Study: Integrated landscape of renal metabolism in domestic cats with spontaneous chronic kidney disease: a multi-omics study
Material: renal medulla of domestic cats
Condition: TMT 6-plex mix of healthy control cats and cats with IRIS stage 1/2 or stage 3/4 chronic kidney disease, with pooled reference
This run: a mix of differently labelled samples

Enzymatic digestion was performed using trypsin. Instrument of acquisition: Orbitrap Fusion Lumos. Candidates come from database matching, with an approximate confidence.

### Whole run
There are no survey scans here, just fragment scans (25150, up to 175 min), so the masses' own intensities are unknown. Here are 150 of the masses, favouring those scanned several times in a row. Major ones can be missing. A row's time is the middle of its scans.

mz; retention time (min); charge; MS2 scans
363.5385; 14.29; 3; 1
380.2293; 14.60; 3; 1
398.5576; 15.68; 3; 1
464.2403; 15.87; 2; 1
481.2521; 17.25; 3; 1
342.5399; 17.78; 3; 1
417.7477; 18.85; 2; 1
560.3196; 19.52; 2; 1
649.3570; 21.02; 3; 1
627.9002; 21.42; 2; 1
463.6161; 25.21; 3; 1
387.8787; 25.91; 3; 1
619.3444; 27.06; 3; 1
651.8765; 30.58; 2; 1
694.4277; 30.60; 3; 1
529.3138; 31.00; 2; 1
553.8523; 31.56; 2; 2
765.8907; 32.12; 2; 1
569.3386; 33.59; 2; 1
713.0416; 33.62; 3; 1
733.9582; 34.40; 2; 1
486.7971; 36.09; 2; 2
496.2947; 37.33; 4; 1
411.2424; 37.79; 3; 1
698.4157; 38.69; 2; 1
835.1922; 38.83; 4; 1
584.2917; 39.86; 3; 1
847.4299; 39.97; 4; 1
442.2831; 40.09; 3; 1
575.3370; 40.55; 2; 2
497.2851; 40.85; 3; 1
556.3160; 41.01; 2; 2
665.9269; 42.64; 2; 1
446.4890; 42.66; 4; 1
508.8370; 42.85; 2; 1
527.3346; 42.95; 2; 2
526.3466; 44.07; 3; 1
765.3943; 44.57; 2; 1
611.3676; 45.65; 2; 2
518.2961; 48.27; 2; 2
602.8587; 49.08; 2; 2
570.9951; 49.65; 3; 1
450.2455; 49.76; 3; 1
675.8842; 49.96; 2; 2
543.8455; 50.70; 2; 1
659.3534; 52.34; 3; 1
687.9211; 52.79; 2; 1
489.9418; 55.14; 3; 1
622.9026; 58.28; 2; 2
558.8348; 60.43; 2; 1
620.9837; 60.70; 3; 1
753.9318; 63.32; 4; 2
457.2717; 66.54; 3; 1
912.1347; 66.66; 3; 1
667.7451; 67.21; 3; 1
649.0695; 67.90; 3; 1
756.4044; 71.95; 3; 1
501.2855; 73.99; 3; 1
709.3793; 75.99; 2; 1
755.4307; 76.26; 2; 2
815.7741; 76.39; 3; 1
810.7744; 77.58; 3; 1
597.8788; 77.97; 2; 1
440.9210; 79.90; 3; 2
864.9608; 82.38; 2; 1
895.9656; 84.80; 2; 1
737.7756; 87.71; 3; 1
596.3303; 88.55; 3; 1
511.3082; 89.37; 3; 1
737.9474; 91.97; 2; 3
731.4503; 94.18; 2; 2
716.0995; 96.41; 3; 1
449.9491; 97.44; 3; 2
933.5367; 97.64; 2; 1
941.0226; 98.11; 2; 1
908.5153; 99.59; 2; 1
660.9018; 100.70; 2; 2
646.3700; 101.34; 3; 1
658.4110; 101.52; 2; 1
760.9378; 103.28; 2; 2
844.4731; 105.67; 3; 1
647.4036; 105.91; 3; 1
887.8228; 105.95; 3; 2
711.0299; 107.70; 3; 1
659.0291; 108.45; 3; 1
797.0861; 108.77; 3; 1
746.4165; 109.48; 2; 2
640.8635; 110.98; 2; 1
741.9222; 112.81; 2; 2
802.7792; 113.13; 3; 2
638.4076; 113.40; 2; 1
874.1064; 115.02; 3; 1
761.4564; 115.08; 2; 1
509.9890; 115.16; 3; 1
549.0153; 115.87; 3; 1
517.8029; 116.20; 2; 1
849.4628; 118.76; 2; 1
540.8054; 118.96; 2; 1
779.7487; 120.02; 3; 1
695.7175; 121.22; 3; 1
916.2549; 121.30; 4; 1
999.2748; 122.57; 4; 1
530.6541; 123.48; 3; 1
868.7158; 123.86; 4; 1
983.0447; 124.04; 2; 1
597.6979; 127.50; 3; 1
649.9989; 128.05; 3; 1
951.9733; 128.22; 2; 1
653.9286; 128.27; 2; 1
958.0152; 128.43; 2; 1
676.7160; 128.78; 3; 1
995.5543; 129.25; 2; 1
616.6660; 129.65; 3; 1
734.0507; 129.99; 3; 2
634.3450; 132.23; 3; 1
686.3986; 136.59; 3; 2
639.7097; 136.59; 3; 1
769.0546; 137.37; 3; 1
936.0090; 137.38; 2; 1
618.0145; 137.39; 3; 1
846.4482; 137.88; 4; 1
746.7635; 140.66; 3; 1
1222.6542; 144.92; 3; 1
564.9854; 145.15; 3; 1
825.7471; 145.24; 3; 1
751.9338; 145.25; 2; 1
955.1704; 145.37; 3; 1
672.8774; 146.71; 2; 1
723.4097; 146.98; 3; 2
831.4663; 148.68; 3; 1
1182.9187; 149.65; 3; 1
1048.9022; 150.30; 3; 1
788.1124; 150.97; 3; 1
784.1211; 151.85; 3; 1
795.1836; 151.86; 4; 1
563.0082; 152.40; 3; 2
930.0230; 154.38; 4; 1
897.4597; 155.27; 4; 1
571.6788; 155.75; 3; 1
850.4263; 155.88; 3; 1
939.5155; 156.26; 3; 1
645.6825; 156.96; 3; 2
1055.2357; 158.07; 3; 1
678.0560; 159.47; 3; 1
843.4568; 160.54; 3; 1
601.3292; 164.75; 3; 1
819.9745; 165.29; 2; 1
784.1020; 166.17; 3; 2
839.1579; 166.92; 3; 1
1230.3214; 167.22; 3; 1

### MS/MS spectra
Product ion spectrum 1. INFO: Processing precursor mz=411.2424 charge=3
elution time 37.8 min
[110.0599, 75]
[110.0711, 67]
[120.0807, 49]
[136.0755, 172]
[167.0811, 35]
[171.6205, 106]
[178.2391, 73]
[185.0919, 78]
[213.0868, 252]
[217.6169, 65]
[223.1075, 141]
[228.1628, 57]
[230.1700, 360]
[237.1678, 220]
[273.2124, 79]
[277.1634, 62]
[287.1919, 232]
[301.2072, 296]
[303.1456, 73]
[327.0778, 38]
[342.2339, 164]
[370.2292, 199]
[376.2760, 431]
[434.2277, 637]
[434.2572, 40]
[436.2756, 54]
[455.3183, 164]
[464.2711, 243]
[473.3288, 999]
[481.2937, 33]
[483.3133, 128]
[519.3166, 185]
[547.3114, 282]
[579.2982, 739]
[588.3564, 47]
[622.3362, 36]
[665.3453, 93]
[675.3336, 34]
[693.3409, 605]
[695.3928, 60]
Putative IDs: {"[TMT6plex]-GM[Oxidation]LPDPK[TMT6plex]": "confident"}
Fragment ions:
- int PD-28, 185.0919
- int PD, 213.0868
- tag ion, 230.1700
- y2^2, 237.1678
- b1, 287.1919
- b2-64, 370.2292
- y1, 376.2760
- b2, 434.2277
- y2-18, 455.3183
- y2, 473.3288
- b3-64, 483.3133
- a3, 519.3166
- b3, 547.3114
- y3, 588.3564
- b5-64, 695.3928

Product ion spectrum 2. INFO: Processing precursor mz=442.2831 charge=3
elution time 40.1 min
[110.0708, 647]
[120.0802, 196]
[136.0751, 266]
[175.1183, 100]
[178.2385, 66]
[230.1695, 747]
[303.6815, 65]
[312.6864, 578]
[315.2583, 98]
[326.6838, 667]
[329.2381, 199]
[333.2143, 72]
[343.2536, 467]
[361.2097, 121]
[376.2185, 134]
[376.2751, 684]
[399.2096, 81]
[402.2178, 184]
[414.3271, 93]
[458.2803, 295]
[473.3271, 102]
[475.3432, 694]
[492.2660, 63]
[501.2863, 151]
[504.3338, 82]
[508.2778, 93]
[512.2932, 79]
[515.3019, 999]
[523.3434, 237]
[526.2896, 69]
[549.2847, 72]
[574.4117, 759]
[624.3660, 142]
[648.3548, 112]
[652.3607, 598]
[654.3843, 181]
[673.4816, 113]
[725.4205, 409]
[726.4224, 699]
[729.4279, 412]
Putative IDs: {"[TMT6plex]-LN[Deamidated]GHVVVK[TMT6plex]": "confident"}
Fragment ions:
- immonium H, 110.0708
- tag ion, 230.1695
- a1, 315.2583
- b4^2, 326.6838
- b1, 343.2536
- b5^2, 376.2185
- y1, 376.2751
- b2, 458.2803
- y2, 475.3432
- b3, 515.3019
- y3, 574.4117
- a4, 624.3660
- b4, 652.3607
- y4, 673.4816

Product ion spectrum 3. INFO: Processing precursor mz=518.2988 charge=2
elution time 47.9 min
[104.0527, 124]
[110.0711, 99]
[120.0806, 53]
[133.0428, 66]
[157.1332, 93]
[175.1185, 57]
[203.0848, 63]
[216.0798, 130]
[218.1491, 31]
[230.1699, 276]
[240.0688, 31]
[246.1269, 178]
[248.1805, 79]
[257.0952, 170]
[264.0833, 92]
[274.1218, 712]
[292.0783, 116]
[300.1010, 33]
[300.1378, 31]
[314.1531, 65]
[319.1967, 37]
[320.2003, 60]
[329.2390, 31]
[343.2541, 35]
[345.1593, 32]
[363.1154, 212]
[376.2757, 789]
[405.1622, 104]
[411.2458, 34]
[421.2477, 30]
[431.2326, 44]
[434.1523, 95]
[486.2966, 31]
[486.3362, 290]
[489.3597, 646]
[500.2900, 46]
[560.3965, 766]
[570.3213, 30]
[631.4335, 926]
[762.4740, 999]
Putative IDs: {"LC[Carbamidomethyl]MAALK[TMT6plex]": "confident"}
Fragment ions:
- immonium M, 104.0527
- immonium C(cam), 133.0428
- int MA, 203.0848
- tag ion, 230.1699
- a2, 246.1269
- int C[Carbamidomethyl]M-28, 264.0833
- b2, 274.1218
- int C[Carbamidomethyl]M, 292.0783
- int C[Carbamidomethyl]MA, 363.1154
- y1, 376.2757
- b3, 405.1622
- int C[Carbamidomethyl]MAA, 434.1523
- y2, 489.3597
- y3, 560.3965
- y4, 631.4335
- y5, 762.4740

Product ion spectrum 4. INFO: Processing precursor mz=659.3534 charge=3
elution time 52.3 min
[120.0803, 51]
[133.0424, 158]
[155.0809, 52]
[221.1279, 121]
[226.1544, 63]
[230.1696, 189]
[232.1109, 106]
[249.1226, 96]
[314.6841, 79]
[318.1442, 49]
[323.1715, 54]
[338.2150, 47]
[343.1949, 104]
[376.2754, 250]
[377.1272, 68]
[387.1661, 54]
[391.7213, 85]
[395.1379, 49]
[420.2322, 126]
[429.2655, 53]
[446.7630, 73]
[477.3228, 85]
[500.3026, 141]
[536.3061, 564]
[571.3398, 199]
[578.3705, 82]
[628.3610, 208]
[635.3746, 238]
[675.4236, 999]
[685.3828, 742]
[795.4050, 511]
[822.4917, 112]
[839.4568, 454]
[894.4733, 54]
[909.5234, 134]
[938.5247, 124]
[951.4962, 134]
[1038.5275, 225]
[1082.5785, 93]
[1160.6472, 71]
Putative IDs: {"[TMT6plex]-AGAAAGGPGVSGVC[Carbamidomethyl]VC[Carbamidomethyl]K[TMT6plex]": "confident"}
Fragment ions:
- immonium C(cam), 133.0424
- int GP, 155.0809
- tag ion, 230.1696
- int VSGV, 343.1949
- y1, 376.2754
- b3, 429.2655
- b4, 500.3026
- y2, 536.3061
- b5, 571.3398
- b6, 628.3610
- y3, 635.3746
- b7, 685.3828
- y4, 795.4050
- b9, 839.4568
- y5, 894.4733
- b10, 938.5247
- y6, 951.4962
- y7, 1038.5275
- b12, 1082.5785

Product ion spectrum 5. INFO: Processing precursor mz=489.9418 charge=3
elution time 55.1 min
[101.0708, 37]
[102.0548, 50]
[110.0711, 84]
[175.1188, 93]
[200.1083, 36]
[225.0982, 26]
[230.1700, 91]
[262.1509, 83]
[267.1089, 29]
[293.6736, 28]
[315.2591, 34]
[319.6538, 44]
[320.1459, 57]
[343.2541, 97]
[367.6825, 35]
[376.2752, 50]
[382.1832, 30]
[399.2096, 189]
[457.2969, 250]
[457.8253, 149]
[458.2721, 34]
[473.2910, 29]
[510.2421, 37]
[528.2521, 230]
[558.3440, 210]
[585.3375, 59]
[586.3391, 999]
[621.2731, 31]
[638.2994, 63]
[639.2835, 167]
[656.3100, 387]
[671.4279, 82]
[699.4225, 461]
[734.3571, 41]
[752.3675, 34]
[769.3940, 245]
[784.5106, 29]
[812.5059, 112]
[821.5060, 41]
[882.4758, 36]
Putative IDs: {"[TMT6plex]-LNELLQEHSR": "confident"}
Fragment ions:
- immonium Q, 101.0708
- immonium E, 102.0548
- immonium H, 110.0711
- y1, 175.1188
- y3^2, 200.1083
- int HS, 225.0982
- tag ion, 230.1700
- y2, 262.1509
- int EH, 267.1089
- a1, 315.2591
- y5-18^2, 319.6538
- y5-17^2, 320.1459
- b1, 343.2541
- y3-17, 382.1832
- y3, 399.2096
- b2, 457.2969
- y4-18, 510.2421
- y4, 528.2521
- a3, 558.3440
- b3, 586.3391
- y5-18, 638.2994
- y5-17, 639.2835
- y5, 656.3100
- a4, 671.4279
- b4, 699.4225
- y6-17, 752.3675
- y6, 769.3940
- a5, 784.5106
- b5, 812.5059
- y7, 882.4758

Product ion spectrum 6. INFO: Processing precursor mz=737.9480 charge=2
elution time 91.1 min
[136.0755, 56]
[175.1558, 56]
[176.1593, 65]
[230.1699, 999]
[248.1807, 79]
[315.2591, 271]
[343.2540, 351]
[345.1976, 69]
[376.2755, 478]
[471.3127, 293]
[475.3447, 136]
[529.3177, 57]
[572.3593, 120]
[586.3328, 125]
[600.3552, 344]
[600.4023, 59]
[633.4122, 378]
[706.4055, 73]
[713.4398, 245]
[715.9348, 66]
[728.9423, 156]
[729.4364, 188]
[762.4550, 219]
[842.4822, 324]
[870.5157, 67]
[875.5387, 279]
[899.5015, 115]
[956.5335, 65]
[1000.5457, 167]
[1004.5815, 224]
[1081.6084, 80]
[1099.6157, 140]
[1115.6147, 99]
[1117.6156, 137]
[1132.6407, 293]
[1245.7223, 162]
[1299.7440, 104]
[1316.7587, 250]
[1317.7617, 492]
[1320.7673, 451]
Putative IDs: {"[TMT6plex]-LQELEGTVK[TMT6plex]": "confident"}
Fragment ions:
- tag ion, 230.1699
- a1, 315.2591
- b1, 343.2540
- y1, 376.2755
- b2, 471.3127
- y2, 475.3447
- a3, 572.3593
- b3, 600.3552
- y4, 633.4122
- b4, 713.4398
- p-18^2, 728.9423
- p-17^2, 729.4364
- y5, 762.4550
- b5, 842.4822
- y6, 875.5387
- b6, 899.5015
- b7, 1000.5457
- y7, 1004.5815
- b8-18, 1081.6084
- b8, 1099.6157
- y8-17, 1115.6147
- y8, 1132.6407

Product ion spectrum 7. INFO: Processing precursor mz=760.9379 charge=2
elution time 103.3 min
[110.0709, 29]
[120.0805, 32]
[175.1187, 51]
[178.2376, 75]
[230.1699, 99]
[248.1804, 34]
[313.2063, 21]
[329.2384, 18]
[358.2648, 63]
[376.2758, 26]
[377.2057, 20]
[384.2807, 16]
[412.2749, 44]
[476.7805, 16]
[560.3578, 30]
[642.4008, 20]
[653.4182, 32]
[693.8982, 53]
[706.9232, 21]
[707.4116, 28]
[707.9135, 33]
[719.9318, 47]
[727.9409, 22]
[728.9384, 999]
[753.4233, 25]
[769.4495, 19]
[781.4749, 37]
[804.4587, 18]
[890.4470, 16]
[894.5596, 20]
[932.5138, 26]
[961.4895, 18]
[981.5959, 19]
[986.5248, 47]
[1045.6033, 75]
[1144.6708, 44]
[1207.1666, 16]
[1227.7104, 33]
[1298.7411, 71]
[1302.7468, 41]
Putative IDs: {"[TMT6plex]-M[Oxidation]VLQQISTSLR": "probable"}
Fragment ions:
- y1, 175.1187
- tag ion, 230.1699
- b1, 377.2057
- b2-64, 412.2749
- b4-64, 653.4182
- p-64^2, 728.9384
- b5-64, 781.4749
- y7, 804.4587
- b6-64, 894.5596
- y8, 932.5138
- b7-64, 981.5959
- b7, 1045.6033
- y10, 1144.6708

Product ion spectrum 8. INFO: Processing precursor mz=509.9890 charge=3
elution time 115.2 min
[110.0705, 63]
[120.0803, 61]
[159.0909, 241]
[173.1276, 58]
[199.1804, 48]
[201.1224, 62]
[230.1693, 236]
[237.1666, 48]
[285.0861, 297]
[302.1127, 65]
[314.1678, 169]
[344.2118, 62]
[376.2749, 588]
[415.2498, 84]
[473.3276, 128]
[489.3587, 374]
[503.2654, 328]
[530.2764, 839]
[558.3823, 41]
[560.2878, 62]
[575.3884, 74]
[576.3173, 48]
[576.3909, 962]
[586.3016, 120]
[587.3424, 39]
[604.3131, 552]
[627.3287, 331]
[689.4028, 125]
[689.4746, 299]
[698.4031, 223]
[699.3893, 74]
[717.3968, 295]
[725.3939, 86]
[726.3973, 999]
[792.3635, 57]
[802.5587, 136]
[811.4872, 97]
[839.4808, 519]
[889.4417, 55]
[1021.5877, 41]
Putative IDs: {"[TMT6plex]-NADPVLISLK[TMT6plex]": "confident"}
Fragment ions:
- int IS-28, 173.1276
- int IS, 201.1224
- tag ion, 230.1693
- b1, 344.2118
- y1, 376.2749
- b2, 415.2498
- y2, 489.3587
- b3, 530.2764
- y3-18, 558.3823
- y3, 576.3909
- b4, 627.3287
- y4, 689.4746
- a5, 698.4031
- b5, 726.3973
- y5, 802.5587
- a6, 811.4872
- b6, 839.4808
- b8-18, 1021.5877

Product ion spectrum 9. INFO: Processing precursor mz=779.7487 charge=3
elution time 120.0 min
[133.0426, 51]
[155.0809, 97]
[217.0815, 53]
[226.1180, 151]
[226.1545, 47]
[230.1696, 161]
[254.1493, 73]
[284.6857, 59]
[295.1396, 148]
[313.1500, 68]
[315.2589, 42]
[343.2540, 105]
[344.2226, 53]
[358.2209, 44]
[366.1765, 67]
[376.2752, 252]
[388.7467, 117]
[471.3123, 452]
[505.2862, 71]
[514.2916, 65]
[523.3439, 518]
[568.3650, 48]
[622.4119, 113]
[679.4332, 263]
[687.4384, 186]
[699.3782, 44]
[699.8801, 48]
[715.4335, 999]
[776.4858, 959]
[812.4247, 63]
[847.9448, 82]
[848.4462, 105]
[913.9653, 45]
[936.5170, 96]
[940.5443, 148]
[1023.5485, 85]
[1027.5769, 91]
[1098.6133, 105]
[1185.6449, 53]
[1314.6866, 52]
Putative IDs: {"[TMT6plex]-IQPFPQSASESC[Carbamidomethyl]PGVFK[TMT6plex]": "confident"}
Fragment ions:
- immonium C(cam), 133.0426
- int PG, 155.0809
- int SE, 217.0815
- int QP, 226.1180
- tag ion, 230.1696
- int PGV, 254.1493
- int PQS-18, 295.1396
- int PQS, 313.1500
- a1, 315.2589
- b1, 343.2540
- y1, 376.2752
- y5^2, 388.7467
- b2, 471.3123
- y2, 523.3439
- b3, 568.3650
- y3, 622.4119
- y4, 679.4332
- a4, 687.4384
- b4, 715.4335
- y5, 776.4858
- y6, 936.5170
- b6, 940.5443
- y7, 1023.5485
- b7, 1027.5769
- b8, 1098.6133
- b9, 1185.6449
- b10, 1314.6866

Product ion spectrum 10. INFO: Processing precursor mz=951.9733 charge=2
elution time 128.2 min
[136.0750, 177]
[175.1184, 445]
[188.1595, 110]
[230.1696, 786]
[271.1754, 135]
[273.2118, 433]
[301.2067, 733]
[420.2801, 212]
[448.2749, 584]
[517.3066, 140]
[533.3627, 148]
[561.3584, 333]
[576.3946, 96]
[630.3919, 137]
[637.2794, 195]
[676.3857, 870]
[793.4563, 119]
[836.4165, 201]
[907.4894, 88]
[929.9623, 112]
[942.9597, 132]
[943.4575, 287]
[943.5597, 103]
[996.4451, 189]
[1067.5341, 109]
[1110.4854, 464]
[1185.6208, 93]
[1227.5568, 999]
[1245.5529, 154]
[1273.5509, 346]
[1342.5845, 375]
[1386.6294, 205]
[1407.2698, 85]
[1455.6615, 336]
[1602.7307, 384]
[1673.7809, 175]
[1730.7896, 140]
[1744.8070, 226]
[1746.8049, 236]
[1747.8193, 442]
Putative IDs: {"[TMT6plex]-AFLDC[Carbamidomethyl]C[Carbamidomethyl]NYITQLR": "confident"}
Fragment ions:
- immonium Y, 136.0750
- y1, 175.1184
- tag ion, 230.1696
- y2-17, 271.1754
- a1, 273.2118
- b1, 301.2067
- a2, 420.2801
- b2, 448.2749
- y4, 517.3066
- a3, 533.3627
- b3, 561.3584
- y5, 630.3919
- b4, 676.3857
- y6, 793.4563
- b5, 836.4165
- y7, 907.4894
- p-18^2, 942.9597
- p-17^2, 943.4575
- b6, 996.4451
- y8, 1067.5341
- b7, 1110.4854
- y9, 1227.5568
- a8, 1245.5529
- b8, 1273.5509
- y10, 1342.5845
- b9, 1386.6294
- y11, 1455.6615
- y12, 1602.7307

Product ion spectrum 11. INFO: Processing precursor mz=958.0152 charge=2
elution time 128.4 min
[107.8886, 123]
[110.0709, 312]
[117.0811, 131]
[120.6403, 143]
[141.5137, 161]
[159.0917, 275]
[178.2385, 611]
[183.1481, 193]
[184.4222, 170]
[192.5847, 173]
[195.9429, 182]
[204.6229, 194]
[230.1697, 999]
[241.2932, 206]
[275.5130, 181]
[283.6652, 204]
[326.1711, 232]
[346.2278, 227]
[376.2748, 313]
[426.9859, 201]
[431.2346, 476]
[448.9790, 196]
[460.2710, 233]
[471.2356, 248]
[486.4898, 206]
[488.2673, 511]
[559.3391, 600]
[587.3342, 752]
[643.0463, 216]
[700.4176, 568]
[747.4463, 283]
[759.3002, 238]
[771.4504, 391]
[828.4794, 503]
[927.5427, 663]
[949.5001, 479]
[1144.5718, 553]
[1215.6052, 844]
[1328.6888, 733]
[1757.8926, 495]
Putative IDs: {"[TMT6plex]-GSNVIAGVWLEEAGQR": "probable"}
Fragment ions:
- immonium W, 159.0917
- tag ion, 230.1697
- a2, 346.2278
- y4, 431.2346
- a3, 460.2710
- b3-17, 471.2356
- b3, 488.2673
- a4, 559.3391
- b4, 587.3342
- b5, 700.4176
- b6, 771.4504
- b7, 828.4794
- b8, 927.5427
- p-17^2, 949.5001
- y10, 1144.5718
- y11, 1215.6052
- y12, 1328.6888

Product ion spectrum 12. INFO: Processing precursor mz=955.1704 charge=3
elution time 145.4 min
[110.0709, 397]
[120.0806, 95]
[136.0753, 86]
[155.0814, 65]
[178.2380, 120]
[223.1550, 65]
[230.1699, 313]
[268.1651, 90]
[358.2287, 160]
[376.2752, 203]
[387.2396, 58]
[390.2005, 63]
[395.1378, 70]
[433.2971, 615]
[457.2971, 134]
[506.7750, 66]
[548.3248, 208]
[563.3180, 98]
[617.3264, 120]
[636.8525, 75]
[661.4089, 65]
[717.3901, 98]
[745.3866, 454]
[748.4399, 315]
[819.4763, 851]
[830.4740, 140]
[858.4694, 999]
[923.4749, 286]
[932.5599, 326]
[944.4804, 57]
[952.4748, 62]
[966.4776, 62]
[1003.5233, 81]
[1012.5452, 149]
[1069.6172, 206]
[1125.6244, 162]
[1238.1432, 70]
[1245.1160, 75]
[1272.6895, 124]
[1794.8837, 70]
Putative IDs: {"[TMT6plex]-QVC[Carbamidomethyl]QLPGLFC[Carbamidomethyl]YAQHIASIDGK[TMT6plex]": "confident"}
Fragment ions:
- immonium H, 110.0709
- immonium F, 120.0806
- immonium Y, 136.0753
- int PG, 155.0814
- tag ion, 230.1699
- int LPG, 268.1651
- b1, 358.2287
- y1, 376.2752
- int C[Carbamidomethyl]YA, 395.1378
- y2, 433.2971
- b2, 457.2971
- y3, 548.3248
- b3, 617.3264
- y4, 661.4089
- a4, 717.3901
- b4, 745.3866
- y5, 748.4399
- y6, 819.4763
- a5, 830.4740
- b5, 858.4694
- y7, 932.5599
- b14^2, 966.4776
- y16^2, 1003.5233
- b7, 1012.5452
- y8, 1069.6172
- b8, 1125.6244
- b9, 1272.6895
- b13, 1794.8837

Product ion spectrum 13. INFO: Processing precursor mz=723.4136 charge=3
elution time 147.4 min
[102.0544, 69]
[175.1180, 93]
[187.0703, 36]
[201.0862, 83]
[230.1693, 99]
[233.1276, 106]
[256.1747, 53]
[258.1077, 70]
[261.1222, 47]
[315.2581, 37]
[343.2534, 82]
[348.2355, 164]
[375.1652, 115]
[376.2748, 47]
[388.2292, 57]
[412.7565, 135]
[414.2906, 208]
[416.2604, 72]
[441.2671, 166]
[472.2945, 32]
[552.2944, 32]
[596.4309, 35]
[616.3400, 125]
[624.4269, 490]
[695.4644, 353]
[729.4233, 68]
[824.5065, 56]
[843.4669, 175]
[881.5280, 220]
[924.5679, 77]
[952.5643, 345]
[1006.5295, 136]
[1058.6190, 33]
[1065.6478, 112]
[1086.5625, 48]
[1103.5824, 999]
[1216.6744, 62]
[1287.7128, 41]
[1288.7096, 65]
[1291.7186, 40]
Putative IDs: {"[TMT6plex]-IAPLAEGALPYNLAELQR": "confident"}
Fragment ions:
- immonium E, 102.0544
- y1, 175.1180
- int EG, 187.0703
- int AE, 201.0862
- tag ion, 230.1693
- int PY-28, 233.1276
- int AEG, 258.1077
- int PY, 261.1222
- a1, 315.2581
- b1, 343.2534
- int PYN, 375.1652
- b2, 414.2906
- y3, 416.2604
- y9^2, 552.2944
- a4, 596.4309
- y5, 616.3400
- b4, 624.4269
- b5, 695.4644
- y6, 729.4233
- b6, 824.5065
- y7, 843.4669
- b7, 881.5280
- a8, 924.5679
- b8, 952.5643
- y8, 1006.5295
- b9, 1065.6478
- y9-17, 1086.5625
- y9, 1103.5824
- y10, 1216.6744
- y11, 1287.7128
- y11+i, 1288.7096

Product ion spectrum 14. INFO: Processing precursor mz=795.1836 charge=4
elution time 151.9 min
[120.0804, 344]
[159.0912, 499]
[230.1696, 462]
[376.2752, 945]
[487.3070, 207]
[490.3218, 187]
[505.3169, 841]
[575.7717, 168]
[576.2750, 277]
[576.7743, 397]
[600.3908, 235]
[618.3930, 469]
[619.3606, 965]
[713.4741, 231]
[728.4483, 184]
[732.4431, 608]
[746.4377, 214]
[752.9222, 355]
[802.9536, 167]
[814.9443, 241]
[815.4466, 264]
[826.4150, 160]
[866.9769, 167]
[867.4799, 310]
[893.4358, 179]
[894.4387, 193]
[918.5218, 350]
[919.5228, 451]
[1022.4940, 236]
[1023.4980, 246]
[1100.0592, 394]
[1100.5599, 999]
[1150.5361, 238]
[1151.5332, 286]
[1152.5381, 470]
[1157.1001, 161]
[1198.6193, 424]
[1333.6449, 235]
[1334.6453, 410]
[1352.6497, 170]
Putative IDs: {"[TMT6plex]-GIISILDEEC[Carbamidomethyl]LRPGEATDLTFLEK[TMT6plex]": "probable"}
Fragment ions:
- immonium F, 120.0804
- tag ion, 230.1696
- y1, 376.2752
- y2-18, 487.3070
- y2, 505.3169
- b4, 600.3908
- b5, 713.4741
- b12^2, 814.9443
- b12^2+i, 815.4466
- b18^2, 1100.0592
- b18^2+i, 1100.5599
- b20-17^2, 1198.6193
Probably co-isolated: [TMT6plex]-FLQDC[Carbamidomethyl]QELSLWINEK[TMT6plex], 3+, precursor 794.42. Ions: b2 490.3218, y3 619.3606, y4 732.4431, b5 893.4358, y5 918.5218, b7 1150.5361

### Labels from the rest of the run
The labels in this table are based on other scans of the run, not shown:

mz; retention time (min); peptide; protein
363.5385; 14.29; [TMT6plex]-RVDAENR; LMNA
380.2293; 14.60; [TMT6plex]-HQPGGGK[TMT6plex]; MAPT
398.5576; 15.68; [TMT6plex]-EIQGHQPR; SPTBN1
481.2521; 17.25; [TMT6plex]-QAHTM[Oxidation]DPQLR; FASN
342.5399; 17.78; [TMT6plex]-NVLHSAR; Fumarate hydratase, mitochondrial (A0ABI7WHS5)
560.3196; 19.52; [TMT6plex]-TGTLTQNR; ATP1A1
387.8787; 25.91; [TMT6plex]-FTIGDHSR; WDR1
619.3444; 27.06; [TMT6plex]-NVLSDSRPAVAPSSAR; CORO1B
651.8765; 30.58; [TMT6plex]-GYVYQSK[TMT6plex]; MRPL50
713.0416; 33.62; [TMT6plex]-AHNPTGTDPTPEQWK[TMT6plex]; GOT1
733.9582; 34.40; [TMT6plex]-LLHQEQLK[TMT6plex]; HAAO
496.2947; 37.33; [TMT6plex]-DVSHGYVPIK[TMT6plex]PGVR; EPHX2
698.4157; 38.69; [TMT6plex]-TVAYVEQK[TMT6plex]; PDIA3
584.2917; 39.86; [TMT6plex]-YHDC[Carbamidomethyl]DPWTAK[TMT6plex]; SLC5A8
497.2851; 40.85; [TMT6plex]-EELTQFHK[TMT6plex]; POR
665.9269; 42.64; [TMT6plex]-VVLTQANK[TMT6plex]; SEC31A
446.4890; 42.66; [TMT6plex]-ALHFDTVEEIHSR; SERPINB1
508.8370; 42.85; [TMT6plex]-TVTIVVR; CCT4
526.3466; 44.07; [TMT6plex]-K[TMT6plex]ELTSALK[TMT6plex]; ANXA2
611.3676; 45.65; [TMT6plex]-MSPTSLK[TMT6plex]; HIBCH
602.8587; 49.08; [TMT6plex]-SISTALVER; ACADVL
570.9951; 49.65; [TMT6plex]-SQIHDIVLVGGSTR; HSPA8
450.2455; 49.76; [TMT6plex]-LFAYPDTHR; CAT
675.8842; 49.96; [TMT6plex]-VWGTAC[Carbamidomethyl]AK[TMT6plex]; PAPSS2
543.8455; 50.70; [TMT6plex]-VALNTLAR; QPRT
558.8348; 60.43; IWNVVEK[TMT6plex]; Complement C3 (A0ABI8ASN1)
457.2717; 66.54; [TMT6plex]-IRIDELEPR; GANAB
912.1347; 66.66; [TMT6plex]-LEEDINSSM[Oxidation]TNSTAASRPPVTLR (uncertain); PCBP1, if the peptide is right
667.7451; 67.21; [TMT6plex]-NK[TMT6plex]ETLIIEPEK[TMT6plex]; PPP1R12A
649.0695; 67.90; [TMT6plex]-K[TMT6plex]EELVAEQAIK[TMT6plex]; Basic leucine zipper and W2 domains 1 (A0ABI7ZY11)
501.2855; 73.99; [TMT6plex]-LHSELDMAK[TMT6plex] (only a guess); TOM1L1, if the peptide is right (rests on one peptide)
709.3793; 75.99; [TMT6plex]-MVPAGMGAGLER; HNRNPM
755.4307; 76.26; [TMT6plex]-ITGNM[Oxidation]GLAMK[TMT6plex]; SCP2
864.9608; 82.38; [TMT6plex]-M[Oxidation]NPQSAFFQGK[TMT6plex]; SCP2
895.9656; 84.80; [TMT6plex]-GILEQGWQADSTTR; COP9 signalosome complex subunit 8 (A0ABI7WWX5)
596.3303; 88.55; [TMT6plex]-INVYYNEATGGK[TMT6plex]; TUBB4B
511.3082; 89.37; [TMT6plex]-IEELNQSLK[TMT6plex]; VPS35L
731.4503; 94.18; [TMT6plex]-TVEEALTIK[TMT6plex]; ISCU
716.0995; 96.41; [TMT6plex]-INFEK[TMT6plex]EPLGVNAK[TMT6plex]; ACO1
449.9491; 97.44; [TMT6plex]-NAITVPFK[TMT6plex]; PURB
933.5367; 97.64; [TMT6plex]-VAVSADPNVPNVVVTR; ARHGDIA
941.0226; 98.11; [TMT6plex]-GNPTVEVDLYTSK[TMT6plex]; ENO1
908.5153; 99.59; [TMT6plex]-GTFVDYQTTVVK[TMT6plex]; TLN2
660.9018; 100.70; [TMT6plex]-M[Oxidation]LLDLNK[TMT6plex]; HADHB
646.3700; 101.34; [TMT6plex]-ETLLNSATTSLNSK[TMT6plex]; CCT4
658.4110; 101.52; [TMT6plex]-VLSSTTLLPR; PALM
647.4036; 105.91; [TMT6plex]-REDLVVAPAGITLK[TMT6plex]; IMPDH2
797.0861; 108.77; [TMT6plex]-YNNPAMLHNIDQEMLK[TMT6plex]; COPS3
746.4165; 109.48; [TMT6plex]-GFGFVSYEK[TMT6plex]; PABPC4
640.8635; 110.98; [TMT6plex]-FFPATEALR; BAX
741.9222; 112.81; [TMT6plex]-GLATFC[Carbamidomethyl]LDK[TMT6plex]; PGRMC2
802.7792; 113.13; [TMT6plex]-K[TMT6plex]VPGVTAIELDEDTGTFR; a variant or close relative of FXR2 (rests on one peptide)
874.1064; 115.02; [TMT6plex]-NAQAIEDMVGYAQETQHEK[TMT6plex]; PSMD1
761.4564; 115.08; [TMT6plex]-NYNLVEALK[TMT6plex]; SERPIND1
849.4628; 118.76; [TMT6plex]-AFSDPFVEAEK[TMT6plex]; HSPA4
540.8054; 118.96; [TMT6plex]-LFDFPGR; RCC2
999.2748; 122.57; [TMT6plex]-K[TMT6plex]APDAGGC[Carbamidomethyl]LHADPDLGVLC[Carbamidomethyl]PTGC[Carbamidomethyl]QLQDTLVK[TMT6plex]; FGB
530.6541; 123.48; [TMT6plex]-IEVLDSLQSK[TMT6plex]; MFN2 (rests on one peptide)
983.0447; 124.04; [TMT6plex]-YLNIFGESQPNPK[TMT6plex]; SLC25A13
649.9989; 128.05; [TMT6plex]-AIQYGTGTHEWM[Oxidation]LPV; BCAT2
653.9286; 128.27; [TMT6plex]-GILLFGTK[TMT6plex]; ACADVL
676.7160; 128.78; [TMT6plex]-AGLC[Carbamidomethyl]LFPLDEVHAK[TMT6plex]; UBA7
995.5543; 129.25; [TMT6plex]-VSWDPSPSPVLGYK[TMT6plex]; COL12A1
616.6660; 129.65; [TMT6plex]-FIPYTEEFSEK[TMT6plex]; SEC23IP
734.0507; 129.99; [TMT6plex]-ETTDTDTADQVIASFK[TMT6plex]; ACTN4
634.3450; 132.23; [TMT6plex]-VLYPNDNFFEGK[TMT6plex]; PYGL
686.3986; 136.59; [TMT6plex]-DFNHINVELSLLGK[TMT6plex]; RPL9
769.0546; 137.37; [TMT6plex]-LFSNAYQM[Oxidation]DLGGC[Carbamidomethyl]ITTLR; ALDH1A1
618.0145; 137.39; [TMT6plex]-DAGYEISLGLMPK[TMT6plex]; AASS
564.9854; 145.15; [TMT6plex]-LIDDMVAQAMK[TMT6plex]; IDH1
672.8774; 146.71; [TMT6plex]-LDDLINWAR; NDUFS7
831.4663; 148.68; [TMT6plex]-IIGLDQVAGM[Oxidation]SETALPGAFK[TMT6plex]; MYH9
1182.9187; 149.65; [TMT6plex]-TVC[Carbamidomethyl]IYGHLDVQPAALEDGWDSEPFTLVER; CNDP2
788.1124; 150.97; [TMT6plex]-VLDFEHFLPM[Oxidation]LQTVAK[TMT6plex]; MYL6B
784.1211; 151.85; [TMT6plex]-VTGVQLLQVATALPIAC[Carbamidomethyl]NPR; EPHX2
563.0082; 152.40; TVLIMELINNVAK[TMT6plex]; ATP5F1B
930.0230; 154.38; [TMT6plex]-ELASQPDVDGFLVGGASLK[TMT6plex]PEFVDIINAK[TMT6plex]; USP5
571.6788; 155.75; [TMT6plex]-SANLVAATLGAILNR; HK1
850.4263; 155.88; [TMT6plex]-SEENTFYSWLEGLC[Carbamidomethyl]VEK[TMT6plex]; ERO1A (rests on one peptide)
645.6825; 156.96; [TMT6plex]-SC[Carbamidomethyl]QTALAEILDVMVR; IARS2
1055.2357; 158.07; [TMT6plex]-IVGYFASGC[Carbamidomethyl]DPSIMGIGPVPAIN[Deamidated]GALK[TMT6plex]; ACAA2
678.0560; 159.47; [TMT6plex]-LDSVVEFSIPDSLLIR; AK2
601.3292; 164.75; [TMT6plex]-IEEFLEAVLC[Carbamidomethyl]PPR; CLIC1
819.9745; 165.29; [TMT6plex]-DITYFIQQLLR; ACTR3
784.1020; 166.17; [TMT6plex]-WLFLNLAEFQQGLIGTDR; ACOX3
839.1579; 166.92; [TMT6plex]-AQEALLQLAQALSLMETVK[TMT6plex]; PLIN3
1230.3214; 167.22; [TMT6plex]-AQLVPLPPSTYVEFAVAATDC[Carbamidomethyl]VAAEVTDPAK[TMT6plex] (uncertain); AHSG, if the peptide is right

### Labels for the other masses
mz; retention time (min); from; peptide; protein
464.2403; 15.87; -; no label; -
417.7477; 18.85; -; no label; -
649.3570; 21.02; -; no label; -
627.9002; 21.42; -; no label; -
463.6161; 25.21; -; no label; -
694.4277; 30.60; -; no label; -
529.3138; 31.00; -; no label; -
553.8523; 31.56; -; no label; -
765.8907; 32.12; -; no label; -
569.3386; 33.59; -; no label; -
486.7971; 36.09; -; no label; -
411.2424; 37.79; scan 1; [TMT6plex]-GM[Oxidation]LPDPK[TMT6plex]; SLC25A4
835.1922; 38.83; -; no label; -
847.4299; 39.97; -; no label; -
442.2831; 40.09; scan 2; [TMT6plex]-LN[Deamidated]GHVVVK[TMT6plex]; MLEC
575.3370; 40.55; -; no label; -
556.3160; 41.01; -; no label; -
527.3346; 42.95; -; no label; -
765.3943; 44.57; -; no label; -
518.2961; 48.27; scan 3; LC[Carbamidomethyl]MAALK[TMT6plex]; Vitamin D-binding protein (A0ABI7XRM3)
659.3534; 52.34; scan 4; [TMT6plex]-AGAAAGGPGVSGVC[Carbamidomethyl]VC[Carbamidomethyl]K[TMT6plex]; IGFBP7
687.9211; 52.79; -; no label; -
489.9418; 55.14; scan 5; [TMT6plex]-LNELLQEHSR; SLC12A1
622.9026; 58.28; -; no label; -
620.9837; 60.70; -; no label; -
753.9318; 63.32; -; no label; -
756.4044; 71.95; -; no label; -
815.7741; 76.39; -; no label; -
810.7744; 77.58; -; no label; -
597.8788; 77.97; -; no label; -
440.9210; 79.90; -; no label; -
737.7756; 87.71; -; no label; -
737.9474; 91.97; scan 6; [TMT6plex]-LQELEGTVK[TMT6plex]; MYH10
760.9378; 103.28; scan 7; [TMT6plex]-M[Oxidation]VLQQISTSLR; ACSM1
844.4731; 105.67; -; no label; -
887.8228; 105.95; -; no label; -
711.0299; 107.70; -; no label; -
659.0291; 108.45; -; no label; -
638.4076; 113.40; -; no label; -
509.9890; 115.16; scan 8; [TMT6plex]-NADPVLISLK[TMT6plex]; Coronin (A0ABI8A3Z4)
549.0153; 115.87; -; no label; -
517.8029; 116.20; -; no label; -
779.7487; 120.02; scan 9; [TMT6plex]-IQPFPQSASESC[Carbamidomethyl]PGVFK[TMT6plex]; HRG
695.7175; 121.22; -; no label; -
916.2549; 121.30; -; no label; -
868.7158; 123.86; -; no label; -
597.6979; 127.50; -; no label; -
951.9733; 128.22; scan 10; [TMT6plex]-AFLDC[Carbamidomethyl]C[Carbamidomethyl]NYITQLR; Complement C3 (A0ABI8ASN1)
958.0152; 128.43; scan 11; [TMT6plex]-GSNVIAGVWLEEAGQR; PYGM
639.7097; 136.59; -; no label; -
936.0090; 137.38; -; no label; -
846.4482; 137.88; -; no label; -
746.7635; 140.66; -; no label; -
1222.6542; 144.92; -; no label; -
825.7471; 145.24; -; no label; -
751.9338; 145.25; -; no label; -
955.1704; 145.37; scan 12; [TMT6plex]-QVC[Carbamidomethyl]QLPGLFC[Carbamidomethyl]YAQHIASIDGK[TMT6plex]; MTCH2
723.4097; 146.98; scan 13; [TMT6plex]-IAPLAEGALPYNLAELQR; SLC25A12
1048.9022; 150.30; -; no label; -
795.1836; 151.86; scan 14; [TMT6plex]-GIISILDEEC[Carbamidomethyl]LRPGEATDLTFLEK[TMT6plex]; MYO1C
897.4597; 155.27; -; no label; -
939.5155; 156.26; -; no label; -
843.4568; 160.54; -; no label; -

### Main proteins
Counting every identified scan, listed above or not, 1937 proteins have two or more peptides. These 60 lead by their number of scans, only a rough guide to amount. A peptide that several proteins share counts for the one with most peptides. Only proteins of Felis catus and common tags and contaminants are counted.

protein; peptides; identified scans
Albumin (ALB, P49064); 79; 274
Fatty acid synthase (FASN, A0ABI7YDG3); 109; 198
Actin, cytoplasmic 1 (ACTB, A0ABI7WIJ4); 30; 107
Hemoglobin subunit beta-A/B (HBB, P07412); 22; 101
Myosin-9 (MYH9, A0ABI7YXZ1); 74; 94
Calponin-homology (CH) domain-containing protein (FLNA, A0ABI7VSR4); 77; 86
Spectrin alpha, non-erythrocytic 1 (SPTAN1, A0ABI8AFX9); 81; 84
Serotransferrin (TF, A0ABI7XZV6); 52; 80
Spectrin beta chain (SPTBN1, A0ABI7VRP5); 68; 72
Talin 1 (TLN1, A0ABI7X3T2); 67; 71
Alpha-2-macroglobulin (A2M, A0ABI7YCN6); 53; 71
Collagen type XII alpha 1 chain (COL12A1, A0ABI7XGY5); 65; 69
AAA+ ATPase domain-containing protein (DYNC1H1, A0ABI7XU61); 65; 65
Apolipoprotein A-I (APOA1, A0ABI7YH13); 31; 65
Calponin-homology (CH) domain-containing protein (FLNB, A0ABI7YC43); 62; 63
Clathrin heavy chain (CLTC, A0ABI7Z5T9); 58; 63
60 kDa heat shock protein, mitochondrial (A0ABI7YC12); 36; 62
Sodium/potassium-transporting ATPase subunit alpha (ATP1A1, A0ABI8A2Q4); 42; 60
Tubulin beta chain (TUBB4B, A0ABI8AL25); 35; 60
ATP synthase subunit beta (ATP5F1B, A0ABI7XJT4); 27; 59
EGF-like domain-containing protein (LRP2, A0ABI8A380); 54; 57
Actinin alpha 4 (ACTN4, A0ABI8AA22); 47; 57
Hemoglobin subunit alpha (HBA, P07405); 14; 57
PDZ domain-containing protein (AHNAK, A0ABI8ARC1); 51; 55
Complement C3 (C3, A0ABI8ASN1); 48; 55
Plectin (PYGM, A0ABI7VTX6); 54; 54
Vitamin D-binding protein (GC, A0ABI7XRM3); 32; 54
Sterol carrier protein 2 (SCP2, A0ABI7ZBT2); 30; 54
Inter-alpha-trypsin inhibitor heavy chain 4 (ITIH4, A0ABI7XZM6); 35; 52
Pregnancy zone protein-like (PZP, A0ABI7YCX2); 39; 48
Long-chain-fatty-acid--CoA ligase (ACSL5, A0ABI7W132); 33; 48
Heat shock protein family A (Hsp70) member 8 (HSPA8, A0ABI7YYV4); 35; 46
Tubulin alpha 1c (A0ABI7ZID2); 30; 46
pyruvate carboxylase (PC, A0ABI8ASF2); 40; 45
ATP synthase subunit alpha (ATP5F1A, A0ABI7YD11); 30; 45
Heat shock protein 90 alpha family class A member 1 (HSP90AA1, A0ABI7XXT9); 33; 44
Haptoglobin (E3UTY9); 20; 44
Serpin domain-containing protein (SERPINA4, A0ABI7Y024); 16; 44
Ig-like domain-containing protein (A0ABI7XR57); 16; 43
Trans-1,2-dihydrobenzene-1,2-diol dehydrogenase (BAX, A0ABI7Y8B6); 20; 42
Aconitate hydratase, mitochondrial (ACO2, A0ABI8ADN6); 36; 41
phosphopyruvate hydratase (ENO1, A0ABI8AHC4); 26; 41
4-aminobutyrate aminotransferase, mitochondrial (ABAT, A0ABI7WQ92); 26; 41
Vimentin (VIM, A0ABI7YXG4); 30; 40
Very long-chain specific acyl-CoA dehydrogenase, mitochondrial (ACADVL, A0ABI7XMS7); 33; 39
Lamin A/C (LMNA, A0ABI7X8J7); 32; 39
enoyl-CoA hydratase (HADHA, A0ABI7XMS2); 31; 39
Carboxylic ester hydrolase (CES-K1, Q766D7); 24; 39
Acetyl-CoA carboxylase 1 (ACACA, A0ABI8ACI9); 36; 37
C4a anaphylatoxin (A0ABI7YU38); 36; 37
Isovaleryl-CoA dehydrogenase, mitochondrial (IVD, A0ABI7Y7Z3); 21; 37
IQ motif containing GTPase activating protein 1 (IQGAP1, A0ABI7Y4J9); 35; 36
Pyruvate kinase PKM (PKM, P11979); 26; 36
Acetyl-CoA acetyltransferase, mitochondrial (ACAT1, A0ABI7XE45); 24; 36
L-lactate dehydrogenase (LDHB, A0ABI7YQD8); 21; 36
Histidine kinase/HSP90-like ATPase domain-containing protein (HSP90B1, A0ABI7Y6V5); 28; 35
Phosphoglycerate kinase (PGK1, A0ABI7VS79); 22; 35
Collagen type VI alpha 3 chain (COL6A3, A0ABI7X184); 33; 34
Medium-chain specific acyl-CoA dehydrogenase, mitochondrial (ALDH1A3, A0ABI7Y1A1); 27; 34
methylmalonate-semialdehyde dehydrogenase (CoA acylating) (ALDH6A1, A0ABI8AAA9); 26; 34